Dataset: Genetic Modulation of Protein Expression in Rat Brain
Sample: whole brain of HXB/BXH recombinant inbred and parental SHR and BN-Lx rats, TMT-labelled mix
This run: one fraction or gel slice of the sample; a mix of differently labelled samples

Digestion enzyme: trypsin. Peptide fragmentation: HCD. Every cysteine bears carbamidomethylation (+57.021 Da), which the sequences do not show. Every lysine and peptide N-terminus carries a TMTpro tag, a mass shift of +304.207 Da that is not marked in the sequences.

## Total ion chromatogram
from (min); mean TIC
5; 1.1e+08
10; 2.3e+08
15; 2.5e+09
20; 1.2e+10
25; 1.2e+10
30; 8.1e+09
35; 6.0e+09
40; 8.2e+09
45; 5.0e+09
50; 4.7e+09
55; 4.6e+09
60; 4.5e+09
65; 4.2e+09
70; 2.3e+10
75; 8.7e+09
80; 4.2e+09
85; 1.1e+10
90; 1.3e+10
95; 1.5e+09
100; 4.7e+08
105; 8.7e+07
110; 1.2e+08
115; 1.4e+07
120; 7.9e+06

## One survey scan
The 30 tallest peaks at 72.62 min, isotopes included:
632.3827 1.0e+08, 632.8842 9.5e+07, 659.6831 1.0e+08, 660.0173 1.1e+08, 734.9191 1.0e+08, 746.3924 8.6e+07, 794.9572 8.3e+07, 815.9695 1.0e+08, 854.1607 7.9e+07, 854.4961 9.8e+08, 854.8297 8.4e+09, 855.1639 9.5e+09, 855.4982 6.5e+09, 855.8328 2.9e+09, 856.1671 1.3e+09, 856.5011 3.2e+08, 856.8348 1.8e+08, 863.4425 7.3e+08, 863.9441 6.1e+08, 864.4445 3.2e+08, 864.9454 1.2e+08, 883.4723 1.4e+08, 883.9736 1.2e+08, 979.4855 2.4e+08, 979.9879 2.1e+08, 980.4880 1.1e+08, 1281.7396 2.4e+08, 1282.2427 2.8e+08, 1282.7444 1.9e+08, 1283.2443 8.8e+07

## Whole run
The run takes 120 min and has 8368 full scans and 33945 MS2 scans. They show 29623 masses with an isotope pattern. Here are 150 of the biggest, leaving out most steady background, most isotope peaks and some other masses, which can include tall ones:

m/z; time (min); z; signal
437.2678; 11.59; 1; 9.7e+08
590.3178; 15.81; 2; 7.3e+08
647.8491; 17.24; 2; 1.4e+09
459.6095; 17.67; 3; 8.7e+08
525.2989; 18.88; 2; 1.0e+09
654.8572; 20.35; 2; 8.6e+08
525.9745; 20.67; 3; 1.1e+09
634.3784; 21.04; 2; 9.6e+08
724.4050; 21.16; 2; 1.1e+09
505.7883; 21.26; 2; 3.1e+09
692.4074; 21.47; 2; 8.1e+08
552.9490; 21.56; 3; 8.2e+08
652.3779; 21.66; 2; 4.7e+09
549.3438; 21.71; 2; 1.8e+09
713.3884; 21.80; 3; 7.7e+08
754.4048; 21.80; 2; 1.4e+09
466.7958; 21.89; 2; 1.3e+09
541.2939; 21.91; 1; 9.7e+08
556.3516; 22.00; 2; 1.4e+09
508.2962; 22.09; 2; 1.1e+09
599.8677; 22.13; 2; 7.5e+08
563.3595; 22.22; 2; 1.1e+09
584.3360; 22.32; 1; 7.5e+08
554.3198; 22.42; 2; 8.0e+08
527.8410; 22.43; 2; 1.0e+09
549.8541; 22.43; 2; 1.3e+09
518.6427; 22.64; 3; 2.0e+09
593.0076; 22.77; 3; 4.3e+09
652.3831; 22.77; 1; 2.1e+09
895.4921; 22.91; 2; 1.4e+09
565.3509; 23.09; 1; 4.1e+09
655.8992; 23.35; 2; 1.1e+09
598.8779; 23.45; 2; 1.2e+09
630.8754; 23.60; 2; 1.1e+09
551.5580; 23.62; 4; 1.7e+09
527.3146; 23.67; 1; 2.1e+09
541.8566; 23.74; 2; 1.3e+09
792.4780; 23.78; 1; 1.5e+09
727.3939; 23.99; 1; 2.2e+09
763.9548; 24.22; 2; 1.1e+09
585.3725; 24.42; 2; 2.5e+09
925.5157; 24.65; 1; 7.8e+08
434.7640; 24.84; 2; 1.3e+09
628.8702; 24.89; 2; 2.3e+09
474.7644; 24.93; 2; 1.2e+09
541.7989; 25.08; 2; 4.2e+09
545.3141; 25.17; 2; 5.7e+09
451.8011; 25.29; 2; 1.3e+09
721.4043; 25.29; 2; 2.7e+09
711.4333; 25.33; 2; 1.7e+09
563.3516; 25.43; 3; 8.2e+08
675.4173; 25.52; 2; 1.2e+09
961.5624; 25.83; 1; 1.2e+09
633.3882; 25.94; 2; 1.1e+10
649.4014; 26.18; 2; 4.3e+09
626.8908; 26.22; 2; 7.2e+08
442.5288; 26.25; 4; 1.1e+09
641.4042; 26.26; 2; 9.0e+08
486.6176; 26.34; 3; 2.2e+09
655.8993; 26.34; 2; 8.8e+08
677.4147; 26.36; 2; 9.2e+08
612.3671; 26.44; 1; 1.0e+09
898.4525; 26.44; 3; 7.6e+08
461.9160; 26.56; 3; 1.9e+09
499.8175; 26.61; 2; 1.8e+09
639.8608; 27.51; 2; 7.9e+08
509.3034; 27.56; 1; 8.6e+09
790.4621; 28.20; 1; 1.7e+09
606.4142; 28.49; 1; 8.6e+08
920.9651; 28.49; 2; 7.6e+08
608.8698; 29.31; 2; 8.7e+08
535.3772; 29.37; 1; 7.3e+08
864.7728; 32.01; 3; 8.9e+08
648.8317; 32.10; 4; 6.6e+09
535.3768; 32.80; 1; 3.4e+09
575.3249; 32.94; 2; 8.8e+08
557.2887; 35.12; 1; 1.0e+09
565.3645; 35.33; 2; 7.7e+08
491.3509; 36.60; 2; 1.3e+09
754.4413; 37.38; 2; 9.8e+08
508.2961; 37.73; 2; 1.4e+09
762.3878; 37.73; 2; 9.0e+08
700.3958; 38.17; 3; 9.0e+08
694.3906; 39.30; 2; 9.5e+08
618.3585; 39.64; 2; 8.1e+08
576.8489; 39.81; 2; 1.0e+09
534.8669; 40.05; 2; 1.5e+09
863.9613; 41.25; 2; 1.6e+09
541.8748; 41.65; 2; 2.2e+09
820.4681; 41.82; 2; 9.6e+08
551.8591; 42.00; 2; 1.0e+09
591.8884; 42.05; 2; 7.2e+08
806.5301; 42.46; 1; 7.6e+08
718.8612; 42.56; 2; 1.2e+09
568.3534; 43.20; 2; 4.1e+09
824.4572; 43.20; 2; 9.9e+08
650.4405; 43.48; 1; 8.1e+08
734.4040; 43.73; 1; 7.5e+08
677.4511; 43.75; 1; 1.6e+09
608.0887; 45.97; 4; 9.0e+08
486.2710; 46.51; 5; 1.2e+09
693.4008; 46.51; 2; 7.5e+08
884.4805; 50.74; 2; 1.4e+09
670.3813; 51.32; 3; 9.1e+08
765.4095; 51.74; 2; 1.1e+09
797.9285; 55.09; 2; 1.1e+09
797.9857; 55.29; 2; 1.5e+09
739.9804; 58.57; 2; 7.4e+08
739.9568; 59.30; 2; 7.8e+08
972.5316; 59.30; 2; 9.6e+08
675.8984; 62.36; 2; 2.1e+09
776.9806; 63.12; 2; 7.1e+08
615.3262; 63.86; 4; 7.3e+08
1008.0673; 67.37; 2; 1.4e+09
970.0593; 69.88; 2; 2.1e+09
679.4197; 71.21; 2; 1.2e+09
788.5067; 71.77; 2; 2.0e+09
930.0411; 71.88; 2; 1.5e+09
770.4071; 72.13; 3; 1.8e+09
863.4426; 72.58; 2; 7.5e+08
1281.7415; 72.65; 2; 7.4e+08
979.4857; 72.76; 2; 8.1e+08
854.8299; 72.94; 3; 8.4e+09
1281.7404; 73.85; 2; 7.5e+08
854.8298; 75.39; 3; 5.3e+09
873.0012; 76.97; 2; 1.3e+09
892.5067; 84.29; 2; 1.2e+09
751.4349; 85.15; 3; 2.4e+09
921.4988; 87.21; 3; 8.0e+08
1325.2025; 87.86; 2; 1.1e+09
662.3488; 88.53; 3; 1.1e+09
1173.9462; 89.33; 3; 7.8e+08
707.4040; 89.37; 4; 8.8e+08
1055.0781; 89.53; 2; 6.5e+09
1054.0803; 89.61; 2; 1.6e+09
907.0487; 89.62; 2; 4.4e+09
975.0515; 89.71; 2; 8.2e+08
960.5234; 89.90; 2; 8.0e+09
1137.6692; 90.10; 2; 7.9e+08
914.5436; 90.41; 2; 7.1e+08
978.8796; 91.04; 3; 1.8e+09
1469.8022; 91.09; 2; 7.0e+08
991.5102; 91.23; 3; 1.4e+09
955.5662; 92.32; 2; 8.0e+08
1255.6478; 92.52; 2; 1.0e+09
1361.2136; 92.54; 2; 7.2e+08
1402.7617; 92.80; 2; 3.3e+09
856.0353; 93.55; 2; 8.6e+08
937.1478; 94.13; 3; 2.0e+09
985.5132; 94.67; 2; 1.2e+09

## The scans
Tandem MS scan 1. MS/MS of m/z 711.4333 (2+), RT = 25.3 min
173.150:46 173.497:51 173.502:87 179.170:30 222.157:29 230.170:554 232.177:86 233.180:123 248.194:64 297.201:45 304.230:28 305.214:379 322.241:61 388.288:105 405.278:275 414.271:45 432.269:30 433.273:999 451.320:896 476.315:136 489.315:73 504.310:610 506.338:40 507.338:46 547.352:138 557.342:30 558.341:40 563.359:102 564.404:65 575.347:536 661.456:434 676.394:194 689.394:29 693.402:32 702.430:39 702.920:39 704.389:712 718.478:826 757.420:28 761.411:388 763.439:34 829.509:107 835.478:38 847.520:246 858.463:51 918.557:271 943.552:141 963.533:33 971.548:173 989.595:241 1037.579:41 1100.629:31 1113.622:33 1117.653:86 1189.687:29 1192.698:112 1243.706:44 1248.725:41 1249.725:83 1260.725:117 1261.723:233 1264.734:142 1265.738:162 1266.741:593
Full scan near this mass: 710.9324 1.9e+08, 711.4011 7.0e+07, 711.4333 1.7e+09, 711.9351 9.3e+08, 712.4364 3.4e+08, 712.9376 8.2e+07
Marked peaks:
451.320	y(1) +K
564.404	y(2) +L
661.456	y(3) +P
718.478	y(4) +G
847.520	y(5) +E
918.557	y(6) +A
989.595	y(7) +A
433.273	b(1) +Q
504.310	b(2) +A
575.347	b(3) +A
704.389	b(4) +E
761.411	b(5) +G
858.463	b(6) +P
971.548	b(7) +L
829.509	y(5)-H2O
557.342	b(3)-H2O
405.278	a(1)
476.315	a(2)
547.352	a(3)
676.394	a(4)
943.552	a(7)
702.430	precursor-H2O++
702.920	precursor-NH3++
305.214	whole tag
Leading candidate: QAAEGPLK
Est. probability: 99%
Protein: Glyceraldehyde-3-phosphate dehydrogenase (Gapdh, P04797)

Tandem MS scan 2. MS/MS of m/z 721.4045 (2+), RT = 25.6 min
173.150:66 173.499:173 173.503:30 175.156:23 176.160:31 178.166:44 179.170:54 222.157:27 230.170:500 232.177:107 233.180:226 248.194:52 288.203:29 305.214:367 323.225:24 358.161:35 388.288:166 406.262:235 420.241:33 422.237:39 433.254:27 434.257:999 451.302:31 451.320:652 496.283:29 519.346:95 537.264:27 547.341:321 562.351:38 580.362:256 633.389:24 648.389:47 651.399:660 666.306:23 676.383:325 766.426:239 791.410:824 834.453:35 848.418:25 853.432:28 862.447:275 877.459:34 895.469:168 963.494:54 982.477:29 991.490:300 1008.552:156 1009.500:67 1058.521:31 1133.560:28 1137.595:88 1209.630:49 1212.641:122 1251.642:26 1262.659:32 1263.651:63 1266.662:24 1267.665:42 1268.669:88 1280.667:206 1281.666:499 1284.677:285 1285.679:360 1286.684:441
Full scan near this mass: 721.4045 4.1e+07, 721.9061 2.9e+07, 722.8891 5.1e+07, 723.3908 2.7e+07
Marked peaks:
451.320	y(1) +K
580.362	y(2) +E
651.399	y(3) +A
766.426	y(4) +D
895.469	y(5) +E
1008.552	y(6) +L
434.257	b(1) +E
547.341	b(2) +L
676.383	b(3) +E
791.410	b(4) +D
862.447	b(5) +A
991.490	b(6) +E
562.351	y(2)-H2O
633.389	y(3)-H2O
877.459	y(5)-H2O
406.262	a(1)
519.346	a(2)
648.389	a(3)
834.453	a(5)
963.494	a(6)
358.161	internal LED
305.214	whole tag
Leading candidate: ELEDAEK
Est. probability: 60%
Alternative assignments: EIEDAEK [35%]
The sequence fits with Ile and with Leu.
Protein: 26S proteasome non-ATPase regulatory subunit 6 (Psmd6, Q6PCT9)

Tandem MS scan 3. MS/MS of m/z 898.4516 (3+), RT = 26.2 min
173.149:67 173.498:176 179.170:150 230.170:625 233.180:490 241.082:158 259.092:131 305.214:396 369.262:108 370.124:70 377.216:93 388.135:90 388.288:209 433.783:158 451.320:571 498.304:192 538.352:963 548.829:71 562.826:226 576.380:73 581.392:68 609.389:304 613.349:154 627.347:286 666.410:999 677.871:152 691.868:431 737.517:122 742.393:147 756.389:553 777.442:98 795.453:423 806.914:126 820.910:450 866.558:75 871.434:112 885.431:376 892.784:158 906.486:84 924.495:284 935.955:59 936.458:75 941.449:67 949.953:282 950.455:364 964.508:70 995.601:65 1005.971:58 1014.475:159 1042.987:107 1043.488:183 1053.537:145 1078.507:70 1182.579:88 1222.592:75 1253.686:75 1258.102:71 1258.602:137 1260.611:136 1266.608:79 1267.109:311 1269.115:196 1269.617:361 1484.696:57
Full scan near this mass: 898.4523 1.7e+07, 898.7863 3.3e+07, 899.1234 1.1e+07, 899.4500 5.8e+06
Marked peaks:
451.320	y(1) +K
538.352	y(2) +S
609.389	y(3) +A
666.410	y(4) +G
795.453	y(5) +E
924.495	y(6) +E
1053.537	y(7) +E
1182.579	y(8) +E
737.517	b(1) +K
369.262	b(1)++
866.558	b(2) +E
433.783	b(2)++
995.601	b(3) +E
498.304	b(3)++
562.826	b(4)++ +E
1253.686	b(5) +E
627.347	b(5)++
691.868	b(6)++ +E
756.389	b(7)++ +E
820.910	b(8)++ +E
885.431	b(9)++ +E
949.953	b(10)++ +E
1014.475	b(11)++ +E
1042.987	b(12)++ +G
1078.507	b(13)++ +A
777.442	y(5)-H2O
906.486	y(6)-H2O
892.784	precursor-NH3+++
241.082	internal EE-H2O
259.092	internal EE
370.124	internal EEE-H2O
388.135	internal EEE
305.214	whole tag
950.455	b(10)++ isotope
1043.488	b(12)++ isotope
Leading candidate: KEEEEEEEEEEGASK
Est. probability: 99%
Protein: Alpha-internexin (Ina, P23565)

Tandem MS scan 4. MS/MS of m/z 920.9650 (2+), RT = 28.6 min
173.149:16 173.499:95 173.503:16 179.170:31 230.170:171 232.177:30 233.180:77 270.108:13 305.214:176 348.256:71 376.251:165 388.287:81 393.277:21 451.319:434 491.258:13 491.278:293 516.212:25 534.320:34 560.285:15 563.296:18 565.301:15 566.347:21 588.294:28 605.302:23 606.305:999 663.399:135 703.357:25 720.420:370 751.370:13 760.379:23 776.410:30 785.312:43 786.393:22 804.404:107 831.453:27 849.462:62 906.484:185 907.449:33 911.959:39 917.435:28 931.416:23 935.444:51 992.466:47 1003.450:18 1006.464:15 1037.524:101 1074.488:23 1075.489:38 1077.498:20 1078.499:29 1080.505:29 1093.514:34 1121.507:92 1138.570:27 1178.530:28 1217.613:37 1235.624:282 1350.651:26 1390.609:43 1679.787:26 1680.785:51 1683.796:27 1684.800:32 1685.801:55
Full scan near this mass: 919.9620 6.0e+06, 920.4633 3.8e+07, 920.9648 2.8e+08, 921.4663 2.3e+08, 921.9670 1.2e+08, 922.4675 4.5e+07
Marked peaks:
451.319	y(1) +K
566.347	y(2) +D
663.399	y(3) +P
720.420	y(4) +G
849.462	y(5) +E
906.484	y(6) +G
1037.524	y(7) +M
1138.570	y(8) +T
1235.624	y(9) +P
1350.651	y(10) +D
376.251	b(1) +A
491.278	b(2) +D
606.305	b(3) +D
703.357	b(4) +P
804.404	b(5) +T
935.444	b(6) +M
992.466	b(7) +G
1121.507	b(8) +E
1178.530	b(9) +G
1390.609	b(11) +PD
831.453	y(5)-H2O
1217.613	y(9)-H2O
588.294	b(3)-H2O
786.393	b(5)-H2O
917.435	b(6)-H2O
348.256	a(1)
776.410	a(5)
907.449	a(6)
1093.514	a(8)
911.959	precursor-H2O++
270.108	internal GPD
516.212	internal PTMGE
305.214	whole tag
Leading candidate: ADDPTMGEGPDK
Est. probability: 99%
Protein: Syntaxin-binding protein 1 (Stxbp1, P61765)

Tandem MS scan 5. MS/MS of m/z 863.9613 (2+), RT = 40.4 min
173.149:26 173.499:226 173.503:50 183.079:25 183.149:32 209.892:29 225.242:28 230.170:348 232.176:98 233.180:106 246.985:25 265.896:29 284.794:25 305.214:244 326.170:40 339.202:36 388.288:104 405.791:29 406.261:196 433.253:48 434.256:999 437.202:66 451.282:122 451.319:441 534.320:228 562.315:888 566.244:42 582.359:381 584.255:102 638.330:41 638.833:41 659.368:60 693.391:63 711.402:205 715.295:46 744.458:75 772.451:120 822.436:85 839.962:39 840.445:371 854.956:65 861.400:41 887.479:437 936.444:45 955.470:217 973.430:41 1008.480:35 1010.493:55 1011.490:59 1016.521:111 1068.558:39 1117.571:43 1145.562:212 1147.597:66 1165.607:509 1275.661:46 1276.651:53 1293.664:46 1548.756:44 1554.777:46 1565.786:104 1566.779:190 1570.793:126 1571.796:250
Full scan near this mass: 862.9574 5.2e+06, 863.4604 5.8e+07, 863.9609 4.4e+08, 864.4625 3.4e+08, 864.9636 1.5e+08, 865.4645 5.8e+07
Marked peaks:
451.319	y(1) +K
582.359	y(2) +M
711.402	y(3) +E
840.445	y(4) +E
955.470	y(5) +D
1068.558	y(6) +L
1165.607	y(7) +P
1293.664	y(8) +Q
434.256	b(1) +E
562.315	b(2) +Q
659.368	b(3) +P
772.451	b(4) +L
887.479	b(5) +D
1016.521	b(6) +E
1145.562	b(7) +E
693.391	y(3)-H2O
822.436	y(4)-H2O
1147.597	y(7)-H2O
1275.661	y(8)-H2O
1276.651	y(8)-NH3
638.330	y(8)-H2O++
406.261	a(1)
534.320	a(2)
744.458	a(4)
1117.571	a(7)
854.956	precursor-H2O++
326.170	internal PLD
339.202	internal QPL
584.255	internal PLDEE
715.295	internal PLDEEM
305.214	whole tag
638.833	y(8)-H2O++ isotope
Leading candidate: EQPLDEEMK
Est. probability: 99%
Protein: Sodium/potassium-transporting ATPase subunit alpha-3 (Atp1a3, P06687)

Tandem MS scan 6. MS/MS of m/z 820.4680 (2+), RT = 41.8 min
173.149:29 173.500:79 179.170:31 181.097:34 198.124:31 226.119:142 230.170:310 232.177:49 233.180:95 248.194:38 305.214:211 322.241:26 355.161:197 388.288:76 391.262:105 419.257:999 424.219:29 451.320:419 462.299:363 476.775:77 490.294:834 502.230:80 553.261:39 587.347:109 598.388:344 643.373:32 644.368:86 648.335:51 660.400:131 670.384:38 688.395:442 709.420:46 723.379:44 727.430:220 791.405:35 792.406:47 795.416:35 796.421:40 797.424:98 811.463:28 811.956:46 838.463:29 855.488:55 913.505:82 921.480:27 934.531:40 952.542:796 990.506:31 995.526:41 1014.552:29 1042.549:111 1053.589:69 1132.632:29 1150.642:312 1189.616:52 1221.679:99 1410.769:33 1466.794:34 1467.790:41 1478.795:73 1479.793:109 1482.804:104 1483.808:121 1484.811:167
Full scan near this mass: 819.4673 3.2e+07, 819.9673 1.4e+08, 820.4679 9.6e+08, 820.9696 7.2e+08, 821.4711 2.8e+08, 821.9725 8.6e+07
Marked peaks:
451.320	y(1) +K
598.388	y(2) +F
727.430	y(3) +E
855.488	y(4) +Q
952.542	y(5) +P
476.775	y(5)++
1053.589	y(6) +T
1150.642	y(7) +P
1221.679	y(8) +A
419.257	b(1) +N
490.294	b(2) +A
587.347	b(3) +P
688.395	b(4) +T
913.505	b(6) +PQ
1042.549	b(7) +E
1189.616	b(8) +F
709.420	y(3)-H2O
838.463	y(4)-NH3
934.531	y(5)-H2O
1132.632	y(7)-H2O
670.384	b(4)-H2O
391.262	a(1)
462.299	a(2)
660.400	a(4)
1014.552	a(7)
811.463	precursor-H2O++
811.956	precursor-NH3++
198.124	internal PQ-CO
226.119	internal PQ
355.161	internal PQE
424.219	internal PTPQ
502.230	internal PQEF
553.261	internal PTPQE
305.214	whole tag
Leading candidate: NAPTPQEFK
Est. probability: 99%
Protein: Neural cell adhesion molecule 1 (Ncam1, P13596)

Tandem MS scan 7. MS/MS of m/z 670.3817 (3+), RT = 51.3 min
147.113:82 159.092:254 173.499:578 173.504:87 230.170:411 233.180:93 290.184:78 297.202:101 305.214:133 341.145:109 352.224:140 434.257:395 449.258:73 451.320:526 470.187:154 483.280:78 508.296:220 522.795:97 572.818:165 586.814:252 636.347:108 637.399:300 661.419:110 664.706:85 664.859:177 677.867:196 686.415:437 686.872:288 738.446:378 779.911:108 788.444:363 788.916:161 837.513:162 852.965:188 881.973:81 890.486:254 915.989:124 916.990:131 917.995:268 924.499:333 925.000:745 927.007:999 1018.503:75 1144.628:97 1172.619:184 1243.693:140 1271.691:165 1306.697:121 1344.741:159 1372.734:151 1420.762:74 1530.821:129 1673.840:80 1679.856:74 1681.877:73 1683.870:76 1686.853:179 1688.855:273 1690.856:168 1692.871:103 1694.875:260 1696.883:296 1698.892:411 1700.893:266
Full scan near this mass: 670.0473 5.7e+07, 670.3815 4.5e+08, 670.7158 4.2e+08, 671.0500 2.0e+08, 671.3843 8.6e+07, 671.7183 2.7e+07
Marked peaks:
451.320	y(1) +K
637.399	y(2) +W
738.446	y(3) +T
837.513	y(4) +V
1306.697	y(8)
788.444	y(10)++ +LR
434.257	b(1) +E
352.224	b(3)++ +LR
1172.619	b(7)
586.814	b(7)++
1271.691	b(8) +V
636.347	b(8)++
1372.734	b(9) +T
686.872	b(9)++
779.911	b(10)++ +W
686.415	b(3)-NH3
449.258	b(5)-NH3++
677.867	b(9)-H2O++
1144.628	a(7)
1243.693	a(8)
1344.741	a(9)
664.706	precursor-NH3+++
341.145	internal PNE
470.187	internal PNEE
159.092	immonium W
305.214	whole tag
Leading candidate: ELRPNEEVTWK
Est. probability: 99%
Protein: NADH dehydrogenase [ubiquinone] 1 beta subcomplex subunit 1 (Ndufb1, P0DN35)

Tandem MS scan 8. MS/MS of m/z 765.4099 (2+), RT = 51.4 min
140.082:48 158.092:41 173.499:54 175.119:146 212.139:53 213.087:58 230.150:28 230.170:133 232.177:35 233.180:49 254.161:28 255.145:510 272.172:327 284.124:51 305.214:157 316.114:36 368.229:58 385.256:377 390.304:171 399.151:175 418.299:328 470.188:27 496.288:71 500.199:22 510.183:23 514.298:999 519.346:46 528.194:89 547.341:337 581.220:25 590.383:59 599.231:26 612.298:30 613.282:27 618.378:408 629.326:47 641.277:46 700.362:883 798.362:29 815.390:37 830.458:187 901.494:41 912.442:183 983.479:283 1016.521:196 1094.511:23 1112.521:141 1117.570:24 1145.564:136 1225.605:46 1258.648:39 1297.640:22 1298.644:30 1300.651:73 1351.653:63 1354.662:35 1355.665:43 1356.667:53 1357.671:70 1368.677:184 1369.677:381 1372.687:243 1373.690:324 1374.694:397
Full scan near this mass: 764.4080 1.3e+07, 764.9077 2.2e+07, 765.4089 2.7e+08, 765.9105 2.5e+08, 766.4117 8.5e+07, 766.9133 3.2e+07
Marked peaks:
175.119	y(1) +R
272.172	y(2) +P
385.256	y(3) +L
514.298	y(4) +E
629.326	y(5) +D
700.362	y(6) +A
815.390	y(7) +D
912.442	y(8) +P
983.479	y(9) +A
1112.521	y(10) +E
418.299	b(1) +L
547.341	b(2) +E
618.378	b(3) +A
830.458	b(5) +PD
901.494	b(6) +A
1016.521	b(7) +D
1145.564	b(8) +E
1258.648	b(9) +L
158.092	y(1)-NH3
254.161	y(2)-H2O
255.145	y(2)-NH3
368.229	y(3)-NH3
496.288	y(4)-H2O
612.298	y(5)-NH3
798.362	y(7)-NH3
1094.511	y(10)-H2O
390.304	a(1)
519.346	a(2)
590.383	a(3)
1117.570	a(8)
213.087	internal PD
284.124	internal APD
316.114	internal ADE
399.151	internal PDAD
528.194	internal PDADE
641.277	internal PDADEL
305.214	whole tag
Leading candidate: LEAPDADELPR
Est. probability: 99%
Protein: Aconitate hydratase, mitochondrial (Aco2, Q9ER34)

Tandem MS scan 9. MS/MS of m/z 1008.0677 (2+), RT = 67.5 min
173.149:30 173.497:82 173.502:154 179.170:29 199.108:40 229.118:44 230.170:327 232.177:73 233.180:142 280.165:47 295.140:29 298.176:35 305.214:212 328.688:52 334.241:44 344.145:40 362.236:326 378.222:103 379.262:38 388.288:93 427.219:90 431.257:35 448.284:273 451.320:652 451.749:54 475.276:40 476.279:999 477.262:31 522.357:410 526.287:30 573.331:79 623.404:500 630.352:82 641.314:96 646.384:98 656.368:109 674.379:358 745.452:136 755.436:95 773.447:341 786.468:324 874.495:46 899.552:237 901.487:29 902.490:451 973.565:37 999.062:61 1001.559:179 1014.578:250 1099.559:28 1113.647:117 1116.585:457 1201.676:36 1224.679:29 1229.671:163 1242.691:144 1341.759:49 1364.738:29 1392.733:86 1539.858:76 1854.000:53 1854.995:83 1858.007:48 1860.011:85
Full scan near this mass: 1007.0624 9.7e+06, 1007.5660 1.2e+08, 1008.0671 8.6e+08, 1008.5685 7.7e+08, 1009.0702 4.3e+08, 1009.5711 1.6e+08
Marked peaks:
451.320	y(1) +K
522.357	y(2) +A
623.404	y(3) +T
786.468	y(4) +Y
899.552	y(5) +L
1014.578	y(6) +D
1113.647	y(7) +V
1242.691	y(8) +E
1341.759	y(9) +V
1539.858	y(11) +PT
362.236	b(1) +G
476.279	b(2) +N
573.331	b(3) +P
674.379	b(4) +T
773.447	b(5) +V
902.490	b(6) +E
1001.559	b(7) +V
1116.585	b(8) +D
1229.671	b(9) +L
1392.733	b(10) +Y
1224.679	y(8)-H2O
656.368	b(4)-H2O
755.436	b(5)-H2O
1099.559	b(8)-NH3
334.241	a(1)
448.284	a(2)
646.384	a(4)
745.452	a(5)
874.495	a(6)
973.565	a(7)
1201.676	a(9)
1364.738	a(10)
999.062	precursor-H2O++
199.108	internal PT
229.118	internal VE
280.165	internal PTV-H2O
298.176	internal PTV
344.145	internal EVD
427.219	internal PTVE
526.287	internal PTVEV
641.314	internal PTVEVD
305.214	whole tag
Leading candidate: GNPTVEVDLYTAK
Est. probability: 99%
Protein: Alpha-enolase (Eno1, P04764)

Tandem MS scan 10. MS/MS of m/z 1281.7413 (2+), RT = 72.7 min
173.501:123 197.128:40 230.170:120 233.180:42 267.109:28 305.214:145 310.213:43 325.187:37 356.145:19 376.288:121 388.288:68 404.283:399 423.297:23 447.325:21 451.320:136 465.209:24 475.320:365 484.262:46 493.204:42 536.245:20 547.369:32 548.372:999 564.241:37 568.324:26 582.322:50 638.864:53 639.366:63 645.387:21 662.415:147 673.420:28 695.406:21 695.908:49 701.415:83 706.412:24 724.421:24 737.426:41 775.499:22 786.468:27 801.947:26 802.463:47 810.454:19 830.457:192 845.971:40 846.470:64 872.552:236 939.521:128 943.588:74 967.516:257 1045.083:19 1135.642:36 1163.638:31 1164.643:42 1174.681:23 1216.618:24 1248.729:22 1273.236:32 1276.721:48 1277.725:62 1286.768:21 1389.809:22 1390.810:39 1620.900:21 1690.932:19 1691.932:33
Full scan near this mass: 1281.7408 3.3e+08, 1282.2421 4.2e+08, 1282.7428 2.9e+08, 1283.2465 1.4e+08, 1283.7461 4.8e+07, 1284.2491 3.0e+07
Marked peaks:
451.320	y(1) +K
548.372	y(2) +P
662.415	y(3) +N
775.499	y(4) +L
872.552	y(5) +P
943.588	y(6) +A
1286.768	y(9) +LTE
404.283	b(1) +V
475.320	b(2) +A
701.415	b(4) +PE
830.457	b(5) +E
967.516	b(6) +H
1163.638	b(8) +PV
1276.721	b(9) +L
638.864	b(9)++
1389.809	b(10) +L
695.406	b(10)++
810.454	b(12)++ +TE
1690.932	b(13) +A
845.971	b(13)++
645.387	y(3)-NH3
376.288	a(1)
447.325	a(2)
673.420	a(4)
802.463	a(5)
939.521	a(6)
1135.642	a(8)
1248.729	a(9)
1273.236	precursor-NH3++
197.128	internal PV
267.109	internal EH
310.213	internal PVL
325.187	internal PLN
356.145	internal PEE
423.297	internal PVLL
493.204	internal PEEH
305.214	whole tag
639.366	b(9)++ isotope
846.470	b(13)++ isotope
1164.643	b(8) isotope
1277.725	b(9) isotope
1691.932	b(13) isotope
Leading candidate: VAPEEHPVLLTEAPLNPK
Est. probability: 99%
Protein: Actin, cytoplasmic 2 (Actg1, P63259) (or a close relative)

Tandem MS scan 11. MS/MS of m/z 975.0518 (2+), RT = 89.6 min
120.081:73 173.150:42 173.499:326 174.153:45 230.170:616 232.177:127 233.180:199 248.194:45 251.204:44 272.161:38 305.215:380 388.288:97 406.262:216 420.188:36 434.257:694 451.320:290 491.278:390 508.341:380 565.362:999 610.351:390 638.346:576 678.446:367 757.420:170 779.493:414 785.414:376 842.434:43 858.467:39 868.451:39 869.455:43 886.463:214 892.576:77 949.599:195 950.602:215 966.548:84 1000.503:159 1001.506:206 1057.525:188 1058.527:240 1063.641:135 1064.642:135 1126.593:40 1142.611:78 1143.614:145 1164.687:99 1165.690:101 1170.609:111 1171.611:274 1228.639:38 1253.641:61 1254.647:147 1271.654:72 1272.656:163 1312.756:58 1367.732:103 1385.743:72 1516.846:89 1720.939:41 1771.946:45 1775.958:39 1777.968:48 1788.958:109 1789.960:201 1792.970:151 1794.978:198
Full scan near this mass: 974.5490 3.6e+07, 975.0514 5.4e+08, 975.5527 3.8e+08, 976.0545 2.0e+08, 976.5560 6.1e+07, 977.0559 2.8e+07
Marked peaks:
451.320	y(1) +K
508.341	y(2) +G
565.362	y(3) +G
678.446	y(4) +L
779.493	y(5) +T
892.576	y(6) +L
949.599	y(7) +G
1063.641	y(8) +N
1164.687	y(9) +T
434.257	b(1) +E
491.278	b(2) +G
638.346	b(3) +F
785.414	b(4) +F
886.463	b(5) +T
1000.503	b(6) +N
1057.525	b(7) +G
1170.609	b(8) +L
1271.654	b(9) +T
868.451	b(5)-H2O
1253.641	b(9)-H2O
406.262	a(1)
610.351	a(3)
757.420	a(4)
858.467	a(5)
1142.611	a(8)
272.161	internal GLT
420.188	internal FTNG
120.081	immonium F
305.215	whole tag
869.455	b(5)-H2O isotope
950.602	y(7) isotope
1058.527	b(7) isotope
1064.642	y(8) isotope
1165.690	y(9) isotope
Leading candidate: EGFFTNGLTLGGK
Est. probability: 99%
Protein: Profilin-2 (Pfn2, Q9EPC6)

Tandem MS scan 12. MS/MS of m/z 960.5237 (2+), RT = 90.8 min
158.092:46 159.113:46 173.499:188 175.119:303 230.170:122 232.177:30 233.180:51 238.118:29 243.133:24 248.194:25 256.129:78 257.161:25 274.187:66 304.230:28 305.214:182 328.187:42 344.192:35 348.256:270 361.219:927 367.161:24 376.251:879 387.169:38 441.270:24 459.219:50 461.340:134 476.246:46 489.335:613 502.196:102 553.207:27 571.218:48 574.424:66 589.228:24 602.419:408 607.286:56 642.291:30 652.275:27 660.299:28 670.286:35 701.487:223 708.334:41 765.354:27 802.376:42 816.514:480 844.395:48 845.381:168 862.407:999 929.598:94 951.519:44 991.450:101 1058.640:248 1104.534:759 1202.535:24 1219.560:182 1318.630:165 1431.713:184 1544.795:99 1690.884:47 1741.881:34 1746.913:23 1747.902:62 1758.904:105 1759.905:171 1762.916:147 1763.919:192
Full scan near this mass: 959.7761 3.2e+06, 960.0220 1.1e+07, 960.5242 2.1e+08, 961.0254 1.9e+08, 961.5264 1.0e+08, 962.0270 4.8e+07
Marked peaks:
175.119	y(1) +R
274.187	y(2) +V
361.219	y(3) +S
476.246	y(4) +D
607.286	y(5) +M
708.334	y(6) +T
765.354	y(7) +G
862.407	y(8) +P
991.450	y(9) +E
1104.534	y(10) +L
1219.560	y(11) +D
1318.630	y(12) +V
1431.713	y(13) +L
1544.795	y(14) +I
376.251	b(1) +A
489.335	b(2) +I
602.419	b(3) +L
701.487	b(4) +V
816.514	b(5) +D
929.598	b(6) +L
1058.640	b(7) +E
158.092	y(1)-NH3
257.161	y(2)-NH3
344.192	y(3)-NH3
459.219	y(4)-NH3
844.395	y(8)-H2O
845.381	y(8)-NH3
1202.535	y(11)-NH3
348.256	a(1)
461.340	a(2)
574.424	a(3)
951.519	precursor-H2O++
238.118	internal PGT-H2O
243.133	internal LE
256.129	internal PGT
328.187	internal LVD
387.169	internal PGTM
441.270	internal ILVD
502.196	internal PGTMD
589.228	internal PGTMDS
305.214	whole tag
Leading candidate: AILVDLEPGTMDSVR
Est. probability: 99%
Protein: Tubulin beta-3 chain (Tubb3, Q4QRB4) (or a close relative)

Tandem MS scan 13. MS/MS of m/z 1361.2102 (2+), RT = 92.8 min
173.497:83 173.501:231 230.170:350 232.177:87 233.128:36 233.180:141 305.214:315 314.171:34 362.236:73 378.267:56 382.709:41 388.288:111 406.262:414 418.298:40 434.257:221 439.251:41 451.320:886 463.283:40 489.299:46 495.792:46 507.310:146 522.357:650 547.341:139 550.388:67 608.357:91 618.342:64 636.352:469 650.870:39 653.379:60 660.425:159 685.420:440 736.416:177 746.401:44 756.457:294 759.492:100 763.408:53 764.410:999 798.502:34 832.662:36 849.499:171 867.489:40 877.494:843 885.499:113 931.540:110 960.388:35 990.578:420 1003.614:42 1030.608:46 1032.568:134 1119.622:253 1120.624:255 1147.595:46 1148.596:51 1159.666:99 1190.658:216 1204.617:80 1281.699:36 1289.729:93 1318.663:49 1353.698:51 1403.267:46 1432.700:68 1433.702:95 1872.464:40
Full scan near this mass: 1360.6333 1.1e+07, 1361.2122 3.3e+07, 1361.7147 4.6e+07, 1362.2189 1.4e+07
Marked peaks:
451.320	y(1) +K
522.357	y(2) +A
685.420	y(3) +Y
756.457	y(4) +A
885.499	y(5) +E
1032.568	y(6) +F
1147.595	y(7) +D
1204.617	y(8) +G
1318.663	y(9) +N
1432.700	y(10) +N
406.262	b(1) +T
507.310	b(2) +T
636.352	b(3) +E
764.410	b(4) +Q
877.494	b(5) +L
990.578	b(6) +I
1119.622	b(7) +E
1190.658	b(8) +A
1289.729	b(9) +V
867.489	y(5)-H2O
489.299	b(2)-H2O
618.342	b(3)-H2O
746.401	b(4)-H2O
378.267	a(1)
608.357	a(3)
736.416	a(4)
849.499	a(5)
314.171	internal IEA
305.214	whole tag
1120.624	b(7) isotope
1148.596	y(7) isotope
1433.702	y(10) isotope
Leading candidate: TTEQLIEAVNNGDFEAYAK
Est. probability: 99%
Protein: Calcium/calmodulin-dependent protein kinase type II subunit beta (Camk2b, P08413)

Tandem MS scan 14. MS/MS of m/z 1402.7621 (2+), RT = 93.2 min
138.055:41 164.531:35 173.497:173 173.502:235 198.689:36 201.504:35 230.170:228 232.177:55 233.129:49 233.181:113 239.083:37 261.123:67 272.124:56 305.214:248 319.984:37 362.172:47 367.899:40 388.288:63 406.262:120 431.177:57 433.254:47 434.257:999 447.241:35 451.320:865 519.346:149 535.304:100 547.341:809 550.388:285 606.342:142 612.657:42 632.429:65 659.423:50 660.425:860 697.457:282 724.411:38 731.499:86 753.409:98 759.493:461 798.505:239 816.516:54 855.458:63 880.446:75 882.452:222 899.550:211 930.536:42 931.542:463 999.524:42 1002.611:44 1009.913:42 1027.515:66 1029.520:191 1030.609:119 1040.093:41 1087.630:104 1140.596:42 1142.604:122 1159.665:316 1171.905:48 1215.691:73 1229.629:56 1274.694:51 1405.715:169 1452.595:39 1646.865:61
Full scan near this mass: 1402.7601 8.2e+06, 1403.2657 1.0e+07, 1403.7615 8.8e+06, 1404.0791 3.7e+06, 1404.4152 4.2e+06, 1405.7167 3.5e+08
Marked peaks:
451.320	y(1) +K
550.388	y(2) +V
697.457	y(3) +F
798.505	y(4) +T
899.550	y(5) +T
1159.665	y(7) +PY
1274.694	y(8) +D
434.257	b(1) +E
547.341	b(2) +I
660.425	b(3) +L
759.493	b(4) +V
816.516	b(5) +G
931.542	b(6) +D
1030.609	b(7) +V
1087.630	b(8) +G
1215.691	b(9) +Q
406.262	a(1)
519.346	a(2)
632.429	a(3)
731.499	a(4)
1002.611	a(7)
233.129	internal PY-CO
261.123	internal PY
272.124	internal VGD
362.172	internal PYT
431.177	internal TVDD
305.214	whole tag
Leading candidate: EILVGDVGQTVDDPYTTFVK
Est. probability: 99%
Protein: Cofilin-1 (Cfl1, P45592)

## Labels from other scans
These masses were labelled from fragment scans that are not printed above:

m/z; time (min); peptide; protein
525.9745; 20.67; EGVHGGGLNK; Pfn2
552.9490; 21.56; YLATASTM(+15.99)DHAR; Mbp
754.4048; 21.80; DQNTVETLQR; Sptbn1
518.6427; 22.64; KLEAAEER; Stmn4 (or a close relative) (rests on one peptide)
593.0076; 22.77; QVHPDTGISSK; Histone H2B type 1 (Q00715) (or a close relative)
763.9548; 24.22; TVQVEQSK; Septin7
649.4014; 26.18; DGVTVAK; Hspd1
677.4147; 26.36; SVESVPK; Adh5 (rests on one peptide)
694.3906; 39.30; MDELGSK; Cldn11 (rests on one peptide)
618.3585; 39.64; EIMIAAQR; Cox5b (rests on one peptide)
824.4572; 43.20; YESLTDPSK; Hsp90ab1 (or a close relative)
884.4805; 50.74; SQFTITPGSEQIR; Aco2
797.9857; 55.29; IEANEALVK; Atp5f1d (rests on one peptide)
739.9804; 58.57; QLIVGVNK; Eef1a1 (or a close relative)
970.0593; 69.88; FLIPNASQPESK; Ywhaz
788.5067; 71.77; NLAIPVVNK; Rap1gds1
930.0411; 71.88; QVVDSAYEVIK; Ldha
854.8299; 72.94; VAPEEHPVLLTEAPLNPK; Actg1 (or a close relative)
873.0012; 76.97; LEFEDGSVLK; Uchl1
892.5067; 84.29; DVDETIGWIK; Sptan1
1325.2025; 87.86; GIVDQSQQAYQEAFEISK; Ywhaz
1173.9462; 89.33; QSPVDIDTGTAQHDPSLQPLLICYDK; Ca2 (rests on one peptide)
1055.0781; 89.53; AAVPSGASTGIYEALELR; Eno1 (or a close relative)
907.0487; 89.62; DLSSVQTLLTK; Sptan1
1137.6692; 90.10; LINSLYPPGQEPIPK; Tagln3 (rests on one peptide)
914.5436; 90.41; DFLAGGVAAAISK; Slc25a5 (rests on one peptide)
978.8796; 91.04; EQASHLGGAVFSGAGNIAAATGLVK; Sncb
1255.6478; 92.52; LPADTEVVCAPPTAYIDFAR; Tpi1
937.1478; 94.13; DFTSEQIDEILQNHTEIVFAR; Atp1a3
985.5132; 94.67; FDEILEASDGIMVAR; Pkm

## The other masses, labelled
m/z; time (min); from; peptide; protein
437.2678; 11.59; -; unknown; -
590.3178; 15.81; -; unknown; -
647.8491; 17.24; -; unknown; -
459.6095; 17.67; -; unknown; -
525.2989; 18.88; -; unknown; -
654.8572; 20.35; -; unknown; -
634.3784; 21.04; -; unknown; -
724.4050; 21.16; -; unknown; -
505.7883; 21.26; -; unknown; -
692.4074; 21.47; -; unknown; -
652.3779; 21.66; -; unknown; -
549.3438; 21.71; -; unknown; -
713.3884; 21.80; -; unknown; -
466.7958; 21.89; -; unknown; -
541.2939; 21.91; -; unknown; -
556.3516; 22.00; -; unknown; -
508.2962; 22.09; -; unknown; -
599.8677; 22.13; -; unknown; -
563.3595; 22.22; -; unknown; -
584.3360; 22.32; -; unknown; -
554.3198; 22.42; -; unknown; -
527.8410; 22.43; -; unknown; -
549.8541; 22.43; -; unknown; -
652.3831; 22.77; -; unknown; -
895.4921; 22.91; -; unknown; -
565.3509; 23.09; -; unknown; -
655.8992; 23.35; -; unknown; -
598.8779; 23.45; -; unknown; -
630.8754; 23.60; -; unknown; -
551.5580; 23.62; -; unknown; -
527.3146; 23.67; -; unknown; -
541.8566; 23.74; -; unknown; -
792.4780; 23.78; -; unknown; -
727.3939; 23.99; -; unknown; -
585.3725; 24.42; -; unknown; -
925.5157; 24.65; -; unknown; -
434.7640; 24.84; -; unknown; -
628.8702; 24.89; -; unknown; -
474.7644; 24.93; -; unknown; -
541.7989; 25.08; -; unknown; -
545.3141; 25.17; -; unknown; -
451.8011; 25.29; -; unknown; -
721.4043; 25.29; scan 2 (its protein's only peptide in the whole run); ELEDAEK (I or L uncertain); Psmd6 (rests on one peptide)
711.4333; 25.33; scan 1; QAAEGPLK; Gapdh
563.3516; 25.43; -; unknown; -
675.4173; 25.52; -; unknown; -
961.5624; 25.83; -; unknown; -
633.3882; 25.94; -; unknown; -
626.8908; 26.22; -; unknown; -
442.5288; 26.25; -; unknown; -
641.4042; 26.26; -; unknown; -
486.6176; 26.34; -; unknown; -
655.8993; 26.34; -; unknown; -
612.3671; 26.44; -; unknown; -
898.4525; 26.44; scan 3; KEEEEEEEEEEGASK; Ina
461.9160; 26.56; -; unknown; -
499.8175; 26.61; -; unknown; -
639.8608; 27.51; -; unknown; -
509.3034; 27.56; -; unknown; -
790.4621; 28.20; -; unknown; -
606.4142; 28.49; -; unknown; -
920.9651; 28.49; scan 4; ADDPTMGEGPDK; Stxbp1
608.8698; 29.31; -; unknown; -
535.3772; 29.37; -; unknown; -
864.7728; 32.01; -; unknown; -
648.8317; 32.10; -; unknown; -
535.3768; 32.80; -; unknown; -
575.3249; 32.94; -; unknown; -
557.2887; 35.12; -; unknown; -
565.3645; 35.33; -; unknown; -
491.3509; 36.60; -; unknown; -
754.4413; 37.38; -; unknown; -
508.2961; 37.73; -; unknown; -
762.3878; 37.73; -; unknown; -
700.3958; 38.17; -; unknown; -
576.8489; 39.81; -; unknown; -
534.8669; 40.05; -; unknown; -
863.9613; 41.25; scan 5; EQPLDEEMK; Atp1a3
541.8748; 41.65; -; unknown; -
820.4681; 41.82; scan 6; NAPTPQEFK; Ncam1
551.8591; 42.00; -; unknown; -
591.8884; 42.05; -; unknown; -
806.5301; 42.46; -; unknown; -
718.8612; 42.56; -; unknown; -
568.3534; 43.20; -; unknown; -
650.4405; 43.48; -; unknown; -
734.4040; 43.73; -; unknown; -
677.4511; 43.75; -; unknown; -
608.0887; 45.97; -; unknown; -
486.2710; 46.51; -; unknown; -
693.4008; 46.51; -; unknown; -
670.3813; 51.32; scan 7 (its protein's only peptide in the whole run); ELRPNEEVTWK; Ndufb1 (rests on one peptide)
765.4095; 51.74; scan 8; LEAPDADELPR; Aco2
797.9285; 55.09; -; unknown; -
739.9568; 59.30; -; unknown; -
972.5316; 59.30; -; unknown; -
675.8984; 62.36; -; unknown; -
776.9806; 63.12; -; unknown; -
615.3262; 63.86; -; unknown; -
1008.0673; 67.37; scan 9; GNPTVEVDLYTAK; Eno1
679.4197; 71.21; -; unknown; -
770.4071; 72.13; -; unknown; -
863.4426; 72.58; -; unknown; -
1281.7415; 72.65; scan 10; VAPEEHPVLLTEAPLNPK; Actg1 (or a close relative)
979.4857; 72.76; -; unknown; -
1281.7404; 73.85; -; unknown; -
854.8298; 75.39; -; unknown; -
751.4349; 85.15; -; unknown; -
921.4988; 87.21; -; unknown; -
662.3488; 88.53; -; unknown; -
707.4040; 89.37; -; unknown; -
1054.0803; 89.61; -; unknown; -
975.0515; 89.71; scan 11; EGFFTNGLTLGGK; Pfn2
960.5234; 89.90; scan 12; AILVDLEPGTMDSVR; Tubb3 (or a close relative)
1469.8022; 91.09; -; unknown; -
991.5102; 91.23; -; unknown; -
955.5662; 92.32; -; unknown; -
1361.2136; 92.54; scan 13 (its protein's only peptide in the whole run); TTEQLIEAVNNGDFEAYAK; Camk2b (rests on one peptide)
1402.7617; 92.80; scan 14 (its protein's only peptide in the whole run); EILVGDVGQTVDDPYTTFVK; Cfl1 (rests on one peptide)
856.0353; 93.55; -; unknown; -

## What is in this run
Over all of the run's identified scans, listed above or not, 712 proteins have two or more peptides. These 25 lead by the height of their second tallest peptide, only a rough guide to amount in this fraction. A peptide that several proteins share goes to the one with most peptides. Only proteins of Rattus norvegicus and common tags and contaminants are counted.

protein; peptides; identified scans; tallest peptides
Sodium/potassium-transporting ATPase subunit alpha-3 (Atp1a3, P06687); 6; 158; 2.0e+09 1.6e+09 4.1e+08
Alpha-enolase (Eno1, P04764); 5; 35; 6.5e+09 1.4e+09 6.7e+07
Spectrin alpha chain, non-erythrocytic 1 (Sptan1, P16086); 23; 74; 4.4e+09 1.2e+09 1.2e+09
14-3-3 protein zeta/delta (Ywhaz, P63102); 5; 143; 2.1e+09 1.1e+09 7.1e+07
Aconitate hydratase, mitochondrial (Aco2, Q9ER34); 5; 19; 1.4e+09 1.1e+09 2.8e+08
Profilin-2 (Pfn2, Q9EPC6); 2; 7; 1.1e+09 8.2e+08
Glyceraldehyde-3-phosphate dehydrogenase (Gapdh, P04797); 4; 22; 1.7e+09 6.8e+08 2.0e+07
60 kDa heat shock protein, mitochondrial (Hspd1, P63039); 7; 124; 4.3e+09 6.5e+08 2.5e+08
Alpha-internexin (Ina, P23565); 6; 23; 7.6e+08 6.2e+08 4.2e+08
Neural cell adhesion molecule 1 (Ncam1, P13596); 2; 5; 9.6e+08 6.2e+08
Malate dehydrogenase, cytoplasmic (Mdh1, O88989); 4; 10; 6.1e+08 5.2e+08 1.6e+08
Plasma membrane calcium-transporting ATPase 2 (Atp2b2, P11506); 6; 26; 6.4e+08 4.7e+08 2.9e+08
Microtubule-associated protein 6 (Map6, Q63560); 3; 10; 4.2e+08 3.7e+08 1.1e+07
Glucose-6-phosphate isomerase (Gpi, Q6P6V0); 4; 20; 5.6e+08 3.4e+08 2.7e+08
Spectrin beta chain (Sptbn1, A6JQC5); 11; 24; 1.4e+09 3.3e+08 1.1e+08
Dihydrolipoyl dehydrogenase, mitochondrial (Dld, Q6P6R2); 2; 14; 6.0e+08 3.0e+08
Tubulin alpha-1B chain (Tuba1b, Q6P9V9) (or a close relative); 11; 54; 3.3e+08 2.8e+08 2.4e+08
ATP synthase F(1) complex subunit alpha, mitochondrial (Atp5f1a, P15999); 4; 24; 2.9e+08 2.8e+08 1.0e+08
Microtubule-associated protein 1B (Map1b, P15205); 9; 20; 3.0e+08 2.6e+08 2.6e+07
L-lactate dehydrogenase A chain (Ldha, P04642); 3; 8; 1.5e+09 2.5e+08 5.1e+06
Guanine deaminase (Gda, F7E134); 2; 9; 2.4e+08 2.4e+08
Secernin-1 (Scrn1, Q6AY84); 3; 7; 7.0e+08 2.4e+08 3.9e+07
Parkinson disease protein 7 homolog (Park7, O88767); 3; 5; 2.8e+08 2.4e+08 0
Ankyrin 2 (Ank2, A0A0G2KAS9); 10; 20; 2.6e+08 2.3e+08 3.2e+07
Sodium/potassium-transporting ATPase subunit alpha-1 (Atp1a1, P06685); 8; 48; 6.0e+08 2.2e+08 1.1e+08